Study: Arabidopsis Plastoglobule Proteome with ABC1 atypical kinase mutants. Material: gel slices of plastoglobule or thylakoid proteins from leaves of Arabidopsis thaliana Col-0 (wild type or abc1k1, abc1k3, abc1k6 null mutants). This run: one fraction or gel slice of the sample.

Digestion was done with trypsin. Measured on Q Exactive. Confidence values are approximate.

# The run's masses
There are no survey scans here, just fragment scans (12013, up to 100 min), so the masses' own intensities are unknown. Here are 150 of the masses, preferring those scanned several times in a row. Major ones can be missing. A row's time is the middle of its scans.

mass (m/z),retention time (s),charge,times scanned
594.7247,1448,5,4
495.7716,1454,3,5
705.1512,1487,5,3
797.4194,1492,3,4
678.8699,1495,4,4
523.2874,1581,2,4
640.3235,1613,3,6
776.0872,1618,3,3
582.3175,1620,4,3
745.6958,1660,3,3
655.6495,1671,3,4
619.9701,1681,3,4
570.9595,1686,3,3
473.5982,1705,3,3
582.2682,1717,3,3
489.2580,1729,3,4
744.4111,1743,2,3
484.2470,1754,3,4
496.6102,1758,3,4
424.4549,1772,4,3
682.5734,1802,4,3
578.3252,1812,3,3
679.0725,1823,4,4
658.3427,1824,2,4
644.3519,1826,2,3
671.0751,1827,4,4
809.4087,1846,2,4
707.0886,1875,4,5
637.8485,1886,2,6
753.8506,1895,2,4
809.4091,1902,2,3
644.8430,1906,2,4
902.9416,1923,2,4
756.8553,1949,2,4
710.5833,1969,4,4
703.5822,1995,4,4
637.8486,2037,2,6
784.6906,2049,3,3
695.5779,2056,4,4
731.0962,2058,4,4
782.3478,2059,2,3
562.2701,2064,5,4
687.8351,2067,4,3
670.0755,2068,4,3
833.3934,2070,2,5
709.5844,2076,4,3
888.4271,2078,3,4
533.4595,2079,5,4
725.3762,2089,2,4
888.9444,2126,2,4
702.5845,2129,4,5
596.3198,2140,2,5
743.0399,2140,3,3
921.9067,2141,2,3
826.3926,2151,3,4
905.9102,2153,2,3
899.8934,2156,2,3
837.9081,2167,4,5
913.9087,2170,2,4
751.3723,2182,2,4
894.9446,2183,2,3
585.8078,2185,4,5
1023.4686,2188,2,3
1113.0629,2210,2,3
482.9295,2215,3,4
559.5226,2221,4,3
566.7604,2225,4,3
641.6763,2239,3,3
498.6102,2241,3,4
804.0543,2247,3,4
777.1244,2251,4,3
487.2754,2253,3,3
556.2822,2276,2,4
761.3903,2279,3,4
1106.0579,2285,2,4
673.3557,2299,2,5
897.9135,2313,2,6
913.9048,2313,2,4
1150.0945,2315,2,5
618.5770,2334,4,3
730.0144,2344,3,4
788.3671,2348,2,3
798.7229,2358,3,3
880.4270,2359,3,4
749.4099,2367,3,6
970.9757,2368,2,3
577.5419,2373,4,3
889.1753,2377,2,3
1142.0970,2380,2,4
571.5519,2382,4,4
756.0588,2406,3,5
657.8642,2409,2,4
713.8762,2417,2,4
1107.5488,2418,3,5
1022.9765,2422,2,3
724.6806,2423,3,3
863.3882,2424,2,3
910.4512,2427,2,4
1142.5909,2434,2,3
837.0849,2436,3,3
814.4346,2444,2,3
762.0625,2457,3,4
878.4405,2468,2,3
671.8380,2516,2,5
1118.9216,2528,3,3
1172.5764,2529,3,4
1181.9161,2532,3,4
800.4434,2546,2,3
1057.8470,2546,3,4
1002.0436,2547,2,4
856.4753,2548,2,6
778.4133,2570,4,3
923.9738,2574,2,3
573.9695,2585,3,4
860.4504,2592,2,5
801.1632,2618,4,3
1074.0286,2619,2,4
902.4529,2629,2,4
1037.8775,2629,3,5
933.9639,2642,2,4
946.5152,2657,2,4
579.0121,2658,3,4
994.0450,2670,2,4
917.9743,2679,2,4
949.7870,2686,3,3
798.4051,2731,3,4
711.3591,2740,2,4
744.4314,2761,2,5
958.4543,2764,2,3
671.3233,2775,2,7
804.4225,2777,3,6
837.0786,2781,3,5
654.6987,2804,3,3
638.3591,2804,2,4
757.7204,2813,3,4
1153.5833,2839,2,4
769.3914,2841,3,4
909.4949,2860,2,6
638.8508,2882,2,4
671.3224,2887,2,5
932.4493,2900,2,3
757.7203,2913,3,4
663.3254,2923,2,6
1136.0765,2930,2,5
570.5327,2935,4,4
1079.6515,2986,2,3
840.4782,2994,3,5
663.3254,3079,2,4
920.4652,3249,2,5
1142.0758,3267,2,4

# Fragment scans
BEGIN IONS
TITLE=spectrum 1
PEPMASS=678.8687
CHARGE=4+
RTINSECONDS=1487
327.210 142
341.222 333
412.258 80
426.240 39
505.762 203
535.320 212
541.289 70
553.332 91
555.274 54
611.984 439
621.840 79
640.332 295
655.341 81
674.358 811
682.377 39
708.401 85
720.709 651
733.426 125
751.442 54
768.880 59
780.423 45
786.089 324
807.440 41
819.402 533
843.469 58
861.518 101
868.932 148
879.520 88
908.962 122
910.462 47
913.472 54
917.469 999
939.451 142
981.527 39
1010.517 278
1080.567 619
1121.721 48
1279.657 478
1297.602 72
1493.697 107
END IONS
Sequence: EVKPVPTKPVTQEPTAPKEDEAPPK
Confidence in the match: firm
Peak assignments:
y3: 341.222
y4: 412.258
y5: 541.289
y8: 913.472
y9: 1010.517
y9++: 505.762
y12: 1279.657
y12++: 640.332
y14++: 768.880
y15++: 819.402
y16++: 868.932
y17++: 917.469
y17+++: 611.984
y18++: 981.527
y20++: 1080.567
y20+++: 720.709
y22+++: 786.089
y23++++: 621.840
b5: 553.332
b7: 751.442
b8: 879.520
y17-NH3++: 908.962
b5-H2O: 535.320
b7-H2O: 733.426
b8-H2O: 861.518
b13-H2O++: 708.401
b15-H2O++: 807.440
b16-NH3++: 843.469
precursor-H2O++++: 674.358

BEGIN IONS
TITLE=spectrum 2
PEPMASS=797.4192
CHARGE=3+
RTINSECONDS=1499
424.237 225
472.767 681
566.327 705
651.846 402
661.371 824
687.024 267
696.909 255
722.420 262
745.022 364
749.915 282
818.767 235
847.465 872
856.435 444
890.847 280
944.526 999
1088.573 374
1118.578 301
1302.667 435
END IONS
Sequence: EPQKPVPPSQPSSSPPPSPPPQK
Confidence in the match: good
Peak assignments:
y5: 566.327
y8: 847.465
y8++: 424.237
y9: 944.526
y9++: 472.767
y11: 1118.578
y13: 1302.667
y13++: 651.846
y17++: 856.435
b10: 1088.573
b6-H2O: 661.371

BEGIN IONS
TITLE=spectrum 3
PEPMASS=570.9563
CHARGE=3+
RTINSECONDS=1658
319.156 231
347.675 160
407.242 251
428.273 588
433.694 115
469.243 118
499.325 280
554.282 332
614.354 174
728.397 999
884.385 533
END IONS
Sequence: HIVGM[Oxidation]TGDGVNDAPALK
Confidence in the match: good
Peak assignments:
y5: 499.325
y6: 614.354
y7: 728.397
b4: 407.242
b5: 554.282
b7-H2O++: 347.675
b9-H2O++: 433.694

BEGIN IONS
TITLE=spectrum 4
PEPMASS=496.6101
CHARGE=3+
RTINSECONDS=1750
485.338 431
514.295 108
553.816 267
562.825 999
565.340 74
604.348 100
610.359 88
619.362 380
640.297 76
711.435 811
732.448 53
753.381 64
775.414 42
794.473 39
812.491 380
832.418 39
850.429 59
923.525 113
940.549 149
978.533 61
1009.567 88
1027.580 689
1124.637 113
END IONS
Sequence: SYLPSQTPEPLKK
Confidence in the match: firm
Peak assignments:
y6: 711.435
y7: 812.491
y8: 940.549
y9: 1027.580
y9++: 514.295
y10: 1124.637
y10++: 562.825
y11++: 619.362
y7-H2O: 794.473
y8-NH3: 923.525
y9-H2O: 1009.567
y10-H2O++: 553.816
y11-H2O++: 610.359
int PEPLK: 565.340
int PSQTPE: 640.297

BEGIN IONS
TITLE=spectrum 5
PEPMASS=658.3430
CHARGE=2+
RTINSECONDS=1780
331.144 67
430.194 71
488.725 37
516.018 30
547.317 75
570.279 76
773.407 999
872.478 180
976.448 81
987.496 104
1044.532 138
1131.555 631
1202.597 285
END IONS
Sequence: IASGDVPETIEGK
Confidence in the match: firm
Peak assignments:
y5: 547.317
y7: 773.407
y8: 872.478
y9: 987.496
y10: 1044.532
y11: 1131.555
y12: 1202.597
int PETIE: 570.279

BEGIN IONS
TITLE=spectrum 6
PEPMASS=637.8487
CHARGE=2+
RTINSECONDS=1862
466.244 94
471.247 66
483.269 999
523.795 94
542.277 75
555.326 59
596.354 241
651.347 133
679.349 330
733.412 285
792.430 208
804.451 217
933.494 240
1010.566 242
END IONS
Sequence: DLLEAHIPPGGR
Confidence in the match: firm
Peak assignments:
y5: 483.269
y6: 596.354
y7: 733.412
y8: 804.451
y9: 933.494
y10++: 523.795
b4: 471.247
b6: 679.349
b7: 792.430
y5-NH3: 466.244
a6: 651.347

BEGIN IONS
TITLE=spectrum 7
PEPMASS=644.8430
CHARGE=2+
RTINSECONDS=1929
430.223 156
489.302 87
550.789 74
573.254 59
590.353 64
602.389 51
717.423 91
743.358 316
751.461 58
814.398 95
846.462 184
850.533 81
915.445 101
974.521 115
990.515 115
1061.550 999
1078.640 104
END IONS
Sequence: NISQEDIISAAK
Confidence in the match: firm
Peak assignments:
y5: 489.302
y6: 602.389
y7: 717.423
y8: 846.462
y9: 974.521
y10: 1061.550

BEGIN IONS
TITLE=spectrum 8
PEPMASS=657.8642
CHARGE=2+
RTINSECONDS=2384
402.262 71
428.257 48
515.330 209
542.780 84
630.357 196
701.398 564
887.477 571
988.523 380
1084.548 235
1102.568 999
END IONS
Sequence: VINTWADIINR
Confidence in the match: firm
Peak assignments:
y4: 515.330
y5: 630.357
y6: 701.398
y7: 887.477
y8: 988.523
y9: 1102.568
b4: 428.257
y9-H2O: 1084.548
y9-H2O++: 542.780

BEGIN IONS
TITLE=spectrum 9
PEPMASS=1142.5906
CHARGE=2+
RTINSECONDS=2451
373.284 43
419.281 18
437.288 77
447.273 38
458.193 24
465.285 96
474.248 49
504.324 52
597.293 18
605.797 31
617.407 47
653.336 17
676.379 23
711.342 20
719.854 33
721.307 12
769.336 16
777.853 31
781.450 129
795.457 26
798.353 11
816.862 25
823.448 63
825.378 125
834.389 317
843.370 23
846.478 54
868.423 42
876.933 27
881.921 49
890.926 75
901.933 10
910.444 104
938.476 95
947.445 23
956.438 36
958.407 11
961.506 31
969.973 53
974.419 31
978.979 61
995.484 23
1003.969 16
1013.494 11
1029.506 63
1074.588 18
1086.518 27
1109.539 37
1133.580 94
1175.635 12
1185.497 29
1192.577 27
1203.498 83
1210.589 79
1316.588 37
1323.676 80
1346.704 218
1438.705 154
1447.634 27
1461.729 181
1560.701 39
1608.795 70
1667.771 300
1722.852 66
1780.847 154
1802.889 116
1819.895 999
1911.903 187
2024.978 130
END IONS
Sequence: IITHPNFN[Deamidated]GNTLDNDIMLIK
Confidence in the match: firm
Peak assignments:
y3: 373.284
y4: 504.324
y5: 617.407
y7: 846.478
y8: 961.506
y9: 1074.588
y10: 1175.635
y12: 1346.704
y13: 1461.729
y14: 1608.795
y15: 1722.852
y16: 1819.895
y16++: 910.444
y17++: 978.979
y18++: 1029.506
b4: 465.285
b6: 676.379
b7: 823.448
b8: 938.476
b10: 1109.539
b11: 1210.589
b11++: 605.797
b12: 1323.676
b13: 1438.705
b13++: 719.854
b15: 1667.771
b15++: 834.389
b16: 1780.847
b16++: 890.926
b17: 1911.903
b18: 2024.978
y16-NH3++: 901.933
y17-H2O++: 969.973
b4-H2O: 447.273
b11-H2O: 1192.577
b12-H2O++: 653.336
b13-NH3++: 711.342
b15-H2O++: 825.378
b16-H2O++: 881.921
b17-H2O++: 947.445
a4: 437.288
a7: 795.457
precursor-H2O++: 1133.580
int LDND: 458.193

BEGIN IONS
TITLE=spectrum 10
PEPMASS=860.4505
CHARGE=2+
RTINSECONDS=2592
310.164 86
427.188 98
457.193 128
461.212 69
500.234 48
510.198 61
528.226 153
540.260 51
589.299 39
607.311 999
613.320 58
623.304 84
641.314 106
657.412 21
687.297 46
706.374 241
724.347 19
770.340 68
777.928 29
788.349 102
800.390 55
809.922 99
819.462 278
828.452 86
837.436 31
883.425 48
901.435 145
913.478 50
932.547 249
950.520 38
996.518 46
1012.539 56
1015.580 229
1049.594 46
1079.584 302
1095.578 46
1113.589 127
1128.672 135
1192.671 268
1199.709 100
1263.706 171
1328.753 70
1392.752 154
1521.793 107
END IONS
Sequence: TPEEALM[Oxidation]ILVPEAYK
Confidence in the match: firm
Peak assignments:
y5: 607.311
y6: 706.374
y7: 819.462
y8: 932.547
y9: 1079.584
y10: 1192.671
y11: 1263.706
y12: 1392.752
y13: 1521.793
y14++: 809.922
b4: 457.193
b5: 528.226
b6: 641.314
b7: 788.349
b8: 901.435
b10: 1113.589
y5-H2O: 589.299
y9-CH4SO: 1015.580
y10-CH4SO: 1128.672
y11-CH4SO: 1199.709
y12-CH4SO: 1328.753
y14-CH4SO++: 777.928
b6-H2O: 623.304
b7-H2O: 770.340
b8-CH4SO: 837.436
b8-H2O: 883.425
b9-CH4SO: 950.520
b9-H2O: 996.518
b10-CH4SO: 1049.594
b10-H2O: 1095.578
a5: 500.234
a6: 613.320
precursor-CH4SO++: 828.452

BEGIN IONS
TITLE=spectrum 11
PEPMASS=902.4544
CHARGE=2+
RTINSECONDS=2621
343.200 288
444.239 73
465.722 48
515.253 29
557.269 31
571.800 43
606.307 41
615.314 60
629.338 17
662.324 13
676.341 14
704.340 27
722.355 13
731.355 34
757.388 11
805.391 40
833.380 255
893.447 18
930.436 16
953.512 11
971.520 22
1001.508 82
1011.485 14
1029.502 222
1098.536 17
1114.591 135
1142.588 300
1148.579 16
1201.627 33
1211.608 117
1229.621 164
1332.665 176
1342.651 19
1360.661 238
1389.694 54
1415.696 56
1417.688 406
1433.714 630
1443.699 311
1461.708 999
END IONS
Sequence: GIDRDFEPVLSMTPLN
Confidence in the match: firm
Peak assignments:
y3: 343.200
y6: 662.324
y9: 971.520
b5: 557.269
b6: 704.340
b7: 833.380
b8: 930.436
b8++: 465.722
b9: 1029.502
b9++: 515.253
b10: 1142.588
b10++: 571.800
b11: 1229.621
b11++: 615.314
b12: 1360.661
b13: 1461.708
b13++: 731.355
y7-H2O: 757.388
y9-H2O: 953.512
b9-H2O: 1011.485
b11-H2O: 1211.608
b11-H2O++: 606.307
b12-H2O: 1342.651
b13-H2O: 1443.699
b13-H2O++: 722.355
a6: 676.341
a7: 805.391
a9: 1001.508
a10: 1114.591
a11: 1201.627
a12: 1332.665
a13: 1433.714
precursor-H2O++: 893.447
int PVLSMT: 629.338

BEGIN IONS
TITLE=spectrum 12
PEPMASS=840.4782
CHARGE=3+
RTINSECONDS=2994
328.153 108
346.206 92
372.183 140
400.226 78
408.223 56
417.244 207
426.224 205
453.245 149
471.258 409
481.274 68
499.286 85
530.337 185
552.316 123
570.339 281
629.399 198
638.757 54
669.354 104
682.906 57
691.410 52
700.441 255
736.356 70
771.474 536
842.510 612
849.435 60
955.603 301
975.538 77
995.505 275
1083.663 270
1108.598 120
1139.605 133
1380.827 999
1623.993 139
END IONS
Sequence: AGATAVVPETLEPSLQLAAAVLAQAK
Confidence in the match: firm
Peak assignments:
y3: 346.206
y4: 417.244
y5: 530.337
y6: 629.399
y7: 700.441
y8: 771.474
y9: 842.510
y10: 955.603
y11: 1083.663
y14: 1380.827
y19++: 975.538
b5: 372.183
b6: 471.258
b12: 1139.605
y4-NH3: 400.226
b6-H2O: 453.245
b7-H2O: 552.316
int PET: 328.153

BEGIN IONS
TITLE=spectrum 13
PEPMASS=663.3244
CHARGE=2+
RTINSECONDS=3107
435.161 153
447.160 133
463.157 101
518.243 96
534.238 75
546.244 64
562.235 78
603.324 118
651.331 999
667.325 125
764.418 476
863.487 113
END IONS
Sequence: [Gln->pyro-Glu]-QGM[Oxidation]FVIPFMTR
Confidence in the match: good
Peak assignments:
y5: 651.331
y6: 764.418
y7: 863.487
b4: 463.157
b5: 562.235
a5: 534.238

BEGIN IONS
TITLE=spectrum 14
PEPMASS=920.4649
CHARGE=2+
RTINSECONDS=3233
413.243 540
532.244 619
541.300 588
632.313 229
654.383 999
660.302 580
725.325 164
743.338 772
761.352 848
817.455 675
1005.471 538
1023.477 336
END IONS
Sequence: DLLAQLYPSFAEGATPF
Confidence in the match: good
Peak assignments:
y10: 1023.477
b4: 413.243
b5: 541.300
b6: 654.383
b7: 817.455
y10-H2O: 1005.471
int PSFAE: 532.244

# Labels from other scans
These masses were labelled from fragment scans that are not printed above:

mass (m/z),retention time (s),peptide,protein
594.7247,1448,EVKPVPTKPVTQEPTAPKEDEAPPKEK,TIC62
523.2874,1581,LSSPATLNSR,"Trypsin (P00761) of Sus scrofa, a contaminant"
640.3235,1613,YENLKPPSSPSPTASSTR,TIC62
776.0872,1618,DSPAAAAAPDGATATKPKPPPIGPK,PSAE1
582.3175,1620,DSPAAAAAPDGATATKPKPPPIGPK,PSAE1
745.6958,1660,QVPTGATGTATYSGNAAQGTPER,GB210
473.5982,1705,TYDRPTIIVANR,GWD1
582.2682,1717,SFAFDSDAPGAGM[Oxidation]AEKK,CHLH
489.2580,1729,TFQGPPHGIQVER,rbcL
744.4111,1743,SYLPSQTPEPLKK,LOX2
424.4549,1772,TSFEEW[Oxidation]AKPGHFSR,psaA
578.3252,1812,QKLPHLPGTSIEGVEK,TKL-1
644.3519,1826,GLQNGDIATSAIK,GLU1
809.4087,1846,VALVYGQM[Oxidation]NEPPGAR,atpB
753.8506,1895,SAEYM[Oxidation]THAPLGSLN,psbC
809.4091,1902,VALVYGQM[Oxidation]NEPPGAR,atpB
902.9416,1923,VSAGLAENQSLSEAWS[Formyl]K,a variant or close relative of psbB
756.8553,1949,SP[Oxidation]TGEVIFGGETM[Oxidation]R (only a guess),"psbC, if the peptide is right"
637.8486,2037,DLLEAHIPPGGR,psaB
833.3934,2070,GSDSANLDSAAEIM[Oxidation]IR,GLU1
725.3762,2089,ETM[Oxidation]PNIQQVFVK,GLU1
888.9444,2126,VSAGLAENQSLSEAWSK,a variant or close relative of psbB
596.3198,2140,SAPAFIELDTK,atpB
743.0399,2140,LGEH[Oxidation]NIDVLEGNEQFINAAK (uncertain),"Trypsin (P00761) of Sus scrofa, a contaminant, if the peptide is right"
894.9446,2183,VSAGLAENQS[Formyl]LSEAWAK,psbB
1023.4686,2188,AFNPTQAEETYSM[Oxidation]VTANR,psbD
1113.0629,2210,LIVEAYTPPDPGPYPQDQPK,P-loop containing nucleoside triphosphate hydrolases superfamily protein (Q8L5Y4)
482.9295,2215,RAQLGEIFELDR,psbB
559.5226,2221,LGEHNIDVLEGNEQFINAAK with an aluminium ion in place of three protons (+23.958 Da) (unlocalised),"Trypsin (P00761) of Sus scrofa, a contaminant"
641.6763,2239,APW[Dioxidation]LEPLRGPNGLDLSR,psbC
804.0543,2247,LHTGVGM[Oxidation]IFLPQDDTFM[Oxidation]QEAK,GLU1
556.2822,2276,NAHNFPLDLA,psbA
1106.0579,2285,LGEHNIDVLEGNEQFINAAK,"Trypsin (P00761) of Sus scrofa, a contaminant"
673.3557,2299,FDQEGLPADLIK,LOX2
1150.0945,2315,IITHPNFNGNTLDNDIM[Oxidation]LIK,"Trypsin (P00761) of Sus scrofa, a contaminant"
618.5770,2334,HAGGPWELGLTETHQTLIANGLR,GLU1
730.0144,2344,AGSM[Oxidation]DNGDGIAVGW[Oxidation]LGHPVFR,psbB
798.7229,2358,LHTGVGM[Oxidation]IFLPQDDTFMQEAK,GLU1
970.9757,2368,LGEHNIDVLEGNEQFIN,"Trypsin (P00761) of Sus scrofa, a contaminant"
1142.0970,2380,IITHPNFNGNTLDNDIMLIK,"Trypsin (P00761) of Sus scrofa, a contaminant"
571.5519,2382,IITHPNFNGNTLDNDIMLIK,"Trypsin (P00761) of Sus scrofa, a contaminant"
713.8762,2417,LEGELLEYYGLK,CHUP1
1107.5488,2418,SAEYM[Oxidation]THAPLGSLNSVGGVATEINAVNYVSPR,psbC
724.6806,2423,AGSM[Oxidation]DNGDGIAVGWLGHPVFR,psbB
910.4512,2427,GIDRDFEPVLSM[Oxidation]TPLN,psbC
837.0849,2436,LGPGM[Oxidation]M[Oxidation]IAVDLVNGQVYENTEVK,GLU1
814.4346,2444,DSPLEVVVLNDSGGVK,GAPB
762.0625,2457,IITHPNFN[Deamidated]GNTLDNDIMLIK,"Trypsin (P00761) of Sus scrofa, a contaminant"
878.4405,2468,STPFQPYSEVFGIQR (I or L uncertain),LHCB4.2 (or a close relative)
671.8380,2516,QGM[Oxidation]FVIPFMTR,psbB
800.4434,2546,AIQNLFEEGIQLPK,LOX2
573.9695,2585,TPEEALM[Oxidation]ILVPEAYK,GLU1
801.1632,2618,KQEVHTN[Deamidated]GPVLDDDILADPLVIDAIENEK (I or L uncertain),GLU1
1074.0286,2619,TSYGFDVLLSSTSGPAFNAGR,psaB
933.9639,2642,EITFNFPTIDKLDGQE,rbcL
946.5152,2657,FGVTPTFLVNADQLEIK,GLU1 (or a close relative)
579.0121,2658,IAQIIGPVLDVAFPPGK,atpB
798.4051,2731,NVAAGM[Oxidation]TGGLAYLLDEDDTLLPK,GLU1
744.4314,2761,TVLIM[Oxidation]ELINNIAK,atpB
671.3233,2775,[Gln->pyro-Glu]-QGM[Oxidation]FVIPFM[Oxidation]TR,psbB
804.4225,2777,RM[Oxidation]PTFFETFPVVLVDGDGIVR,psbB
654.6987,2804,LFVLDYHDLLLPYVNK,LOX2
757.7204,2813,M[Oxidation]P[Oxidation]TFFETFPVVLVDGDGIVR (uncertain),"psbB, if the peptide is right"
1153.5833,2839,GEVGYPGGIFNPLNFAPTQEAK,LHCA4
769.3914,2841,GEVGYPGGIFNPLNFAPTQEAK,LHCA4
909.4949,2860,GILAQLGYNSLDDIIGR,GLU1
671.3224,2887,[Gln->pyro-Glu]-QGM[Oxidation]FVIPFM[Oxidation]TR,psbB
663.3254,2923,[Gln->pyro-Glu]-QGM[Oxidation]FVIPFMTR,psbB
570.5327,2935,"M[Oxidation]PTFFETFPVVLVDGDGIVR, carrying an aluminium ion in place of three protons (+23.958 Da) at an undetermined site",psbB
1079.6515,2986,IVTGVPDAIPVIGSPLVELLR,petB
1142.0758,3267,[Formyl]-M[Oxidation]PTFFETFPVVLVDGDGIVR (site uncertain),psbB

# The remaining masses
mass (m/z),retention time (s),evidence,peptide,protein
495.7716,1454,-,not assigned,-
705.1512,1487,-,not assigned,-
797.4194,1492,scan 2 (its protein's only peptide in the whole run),EPQKPVPPSQPSSSPPPSPPPQK,OHP2 (rests on one peptide)
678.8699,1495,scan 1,EVKPVPTKPVTQEPTAPKEDEAPPK,TIC62
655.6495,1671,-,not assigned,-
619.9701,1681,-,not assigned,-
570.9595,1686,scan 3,HIVGM[Oxidation]TGDGVNDAPALK,AHA2 (or a close relative)
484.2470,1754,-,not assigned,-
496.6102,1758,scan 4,SYLPSQTPEPLKK,LOX2
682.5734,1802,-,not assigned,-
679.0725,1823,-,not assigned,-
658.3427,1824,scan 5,IASGDVPETIEGK,CLPC1 (or a close relative)
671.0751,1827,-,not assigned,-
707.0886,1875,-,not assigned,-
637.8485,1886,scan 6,DLLEAHIPPGGR,psaB
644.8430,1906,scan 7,NISQEDIISAAK,ABCB26
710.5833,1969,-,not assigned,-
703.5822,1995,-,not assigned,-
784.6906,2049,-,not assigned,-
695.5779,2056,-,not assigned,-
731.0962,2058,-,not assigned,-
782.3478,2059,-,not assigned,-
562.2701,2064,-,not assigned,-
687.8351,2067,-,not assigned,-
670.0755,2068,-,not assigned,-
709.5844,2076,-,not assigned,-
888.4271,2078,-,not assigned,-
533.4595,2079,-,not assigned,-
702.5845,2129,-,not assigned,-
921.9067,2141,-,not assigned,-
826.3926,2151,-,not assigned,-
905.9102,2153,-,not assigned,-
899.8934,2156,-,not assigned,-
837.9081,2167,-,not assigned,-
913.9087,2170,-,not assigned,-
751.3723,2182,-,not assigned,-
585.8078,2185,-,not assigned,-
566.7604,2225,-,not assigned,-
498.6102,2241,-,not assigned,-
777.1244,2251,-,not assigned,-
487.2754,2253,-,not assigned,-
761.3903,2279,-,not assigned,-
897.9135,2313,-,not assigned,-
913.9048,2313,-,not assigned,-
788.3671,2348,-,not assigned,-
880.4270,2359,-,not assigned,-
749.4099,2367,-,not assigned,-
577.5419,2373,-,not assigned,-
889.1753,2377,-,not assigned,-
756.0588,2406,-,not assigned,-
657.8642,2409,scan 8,VINTWADIINR,psbA
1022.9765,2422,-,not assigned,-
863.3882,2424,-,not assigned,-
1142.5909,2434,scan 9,IITHPNFN[Deamidated]GNTLDNDIMLIK,"Trypsin (P00761) of Sus scrofa, a contaminant"
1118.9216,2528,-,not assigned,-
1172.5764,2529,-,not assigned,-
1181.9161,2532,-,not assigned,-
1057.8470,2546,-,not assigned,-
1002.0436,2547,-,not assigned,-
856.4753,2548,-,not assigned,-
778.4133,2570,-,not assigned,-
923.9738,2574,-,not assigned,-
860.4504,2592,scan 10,TPEEALM[Oxidation]ILVPEAYK,GLU1
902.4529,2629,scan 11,GIDRDFEPVLSMTPLN,psbC
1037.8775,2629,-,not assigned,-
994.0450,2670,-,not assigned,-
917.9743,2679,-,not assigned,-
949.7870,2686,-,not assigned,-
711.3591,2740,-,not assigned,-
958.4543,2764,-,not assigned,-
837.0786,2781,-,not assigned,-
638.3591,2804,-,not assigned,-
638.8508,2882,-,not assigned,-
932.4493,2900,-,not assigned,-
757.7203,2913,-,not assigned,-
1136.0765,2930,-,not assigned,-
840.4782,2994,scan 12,AGATAVVPETLEPSLQLAAAVLAQAK,KEA1 (or a close relative)
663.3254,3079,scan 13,[Gln->pyro-Glu]-QGM[Oxidation]FVIPFMTR,psbB
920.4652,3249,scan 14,DLLAQLYPSFAEGATPF,psaA

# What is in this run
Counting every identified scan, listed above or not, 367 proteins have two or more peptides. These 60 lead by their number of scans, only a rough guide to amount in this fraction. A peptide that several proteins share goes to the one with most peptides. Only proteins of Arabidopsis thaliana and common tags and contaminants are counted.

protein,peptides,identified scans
"Trypsin (P00761, Sus scrofa), a common contaminant",29,440
"Photosystem II CP47 reaction center protein (psbB, P56777)",29,255
"Ferredoxin-dependent glutamate synthase 1, chloroplastic/mitochondrial (GLU1, Q9ZNZ7)",76,224
"Photosystem II CP43 reaction center protein (psbC, P56778)",26,139
"Photosystem I P700 chlorophyll a apoprotein A1 (psaA, P56766)",27,100
"Lipoxygenase 2, chloroplastic (LOX2, P38418)",33,84
"Ribulose bisphosphate carboxylase/oxygenase activase, chloroplastic (RCA, P10896)",20,74
"Glutamate synthase 1 [NADH], chloroplastic (GLT1, Q9LV03)",38,49
"ATP synthase subunit beta, chloroplastic (atpB, P19366)",18,49
"Alpha-glucan water dikinase 1, chloroplastic (GWD1, Q9SAC6)",25,46
"Magnesium-chelatase subunit ChlH, chloroplastic (CHLH, Q9FNB0)",30,45
"DExH-box ATP-dependent RNA helicase DExH12 (BRR2A, Q9SYP1)",35,44
"Photosystem I P700 chlorophyll a apoprotein A2 (psaB, P56767)",13,43
"Translocase of chloroplast 159, chloroplastic (TOC159, O81283)",32,42
"Photosystem II D2 protein (psbD, P56761)",13,40
"Chaperone protein ClpC1, chloroplastic (CLPC1, Q9FI56)",24,38
"Polyprotein of EF-Ts, chloroplastic (PETs, Q9SZD6)",22,37
"Clathrin heavy chain 1 (CHC1, Q0WNJ6)",23,29
"K(+) efflux antiporter 1, chloroplastic (KEA1, Q9ZTZ7)",17,29
"Ribulose bisphosphate carboxylase large chain (rbcL, O03042)",16,29
"Protein TIC 214 (TIC214, P56785)",23,28
"ATP-dependent zinc metalloprotease FTSH 2, chloroplastic (FTSH2, O80860)",19,28
"Protein TIC 62, chloroplastic (TIC62, Q8H0U5)",12,28
"ATP-dependent zinc metalloprotease FTSH 5, chloroplastic (FTSH5, Q9FH02)",16,27
"Pre-mRNA-processing-splicing factor 8A (PRP8A, Q9SSD2)",20,26
"Keratin, type II cytoskeletal 1 (KRT1, P04264, Homo sapiens), a common contaminant",18,24
"Early endosome antigen (PICC, F4ISU2)",20,23
"Nuclear-pore anchor (NUA, A4GSN8)",17,22
"ATP synthase subunit alpha, chloroplastic (atpA, P56757)",11,22
"COP1-interactive protein 1 (CIP1, F4JZY1)",18,21
"Tripeptidyl-peptidase 2 (TPP2, F4JVN6)",18,20
"DNA-directed RNA polymerase subunit beta'' (rpoC2, P56764)",15,20
"Acetyl-coenzyme A carboxylase carboxyl transferase subunit alpha, chloroplastic (CAC3, Q9LD43)",17,19
"Photosystem II protein D1 (psbA, P83755)",7,19
"Protein PLASTID TRANSCRIPTIONALLY ACTIVE 16, chloroplastic (PTAC16, Q9STF2)",15,18
"Nuclear pore complex protein NUP155 (NUP155, F4HXV6)",14,17
"Protein Ycf2 (ycf2-A, P56786)",14,17
"ATP-dependent zinc metalloprotease FTSH 11, chloroplastic/mitochondrial (FTSH11, Q9FGM0)",13,17
"P-loop containing nucleoside triphosphate hydrolases superfamily protein (EMB2765, Q8L5Y4)",13,17
"Transketolase-1, chloroplastic (TKL-1, Q8RWV0)",12,17
"Keratin, type I cytoskeletal 10 (KRT10, P13645, Homo sapiens), a common contaminant",12,17
"Nuclear pore complex protein GP210 (GB210, F4KHD8)",13,16
"Uncharacterized protein At5g23890 (At5g23890, Q8H149)",11,16
"Protein SUPPRESSOR OF QUENCHING 1, chloroplastic (SOQ1, Q8VZ10)",13,15
"Protein TIC110, chloroplastic (TIC110, Q8LPR9)",13,15
"Protein translocase subunit SECA1, chloroplastic (SECA1, Q9SYI0)",13,15
"Probable nucleolar protein 5-2 (NOP5-2, Q9MAB3)",10,15
"Keratin, type I cytoskeletal 9 (KRT9, P35527, Homo sapiens), a common contaminant",10,15
"Glycine dehydrogenase (decarboxylating) 1, mitochondrial (GLDP1, Q94B78)",13,14
"Allene oxide synthase, chloroplastic (CYP74A, Q96242)",12,14
"Protein ILITYHIA (ILA, F4I893)",12,14
"hypothetical protein (AT9943_LOCUS10295, A0A7G2EIX0)",12,13
"Stromal processing peptidase, chloroplastic (SPP, Q9FIH8)",11,13
"Probable transmembrane GTPase FZO-like, chloroplastic (FZL, Q1KPV0)",10,13
"Sister chromatid cohesion protein PDS5 homolog A (PDS5A, B6EUB3)",11,12
"DNA-directed RNA polymerase subunit beta (rpoB, P50546)",10,12
"Rhodanese-like domain-containing protein 4, chloroplastic (STR4, Q9M158)",8,12
"Cytochrome b6 (petB, P56773)",3,12
"Coatomer subunit alpha-2 (At2g21390, Q9SJT9)",11,11
"Eukaryotic initiation factor 4A-1 (EIF4A1, P41376)",9,11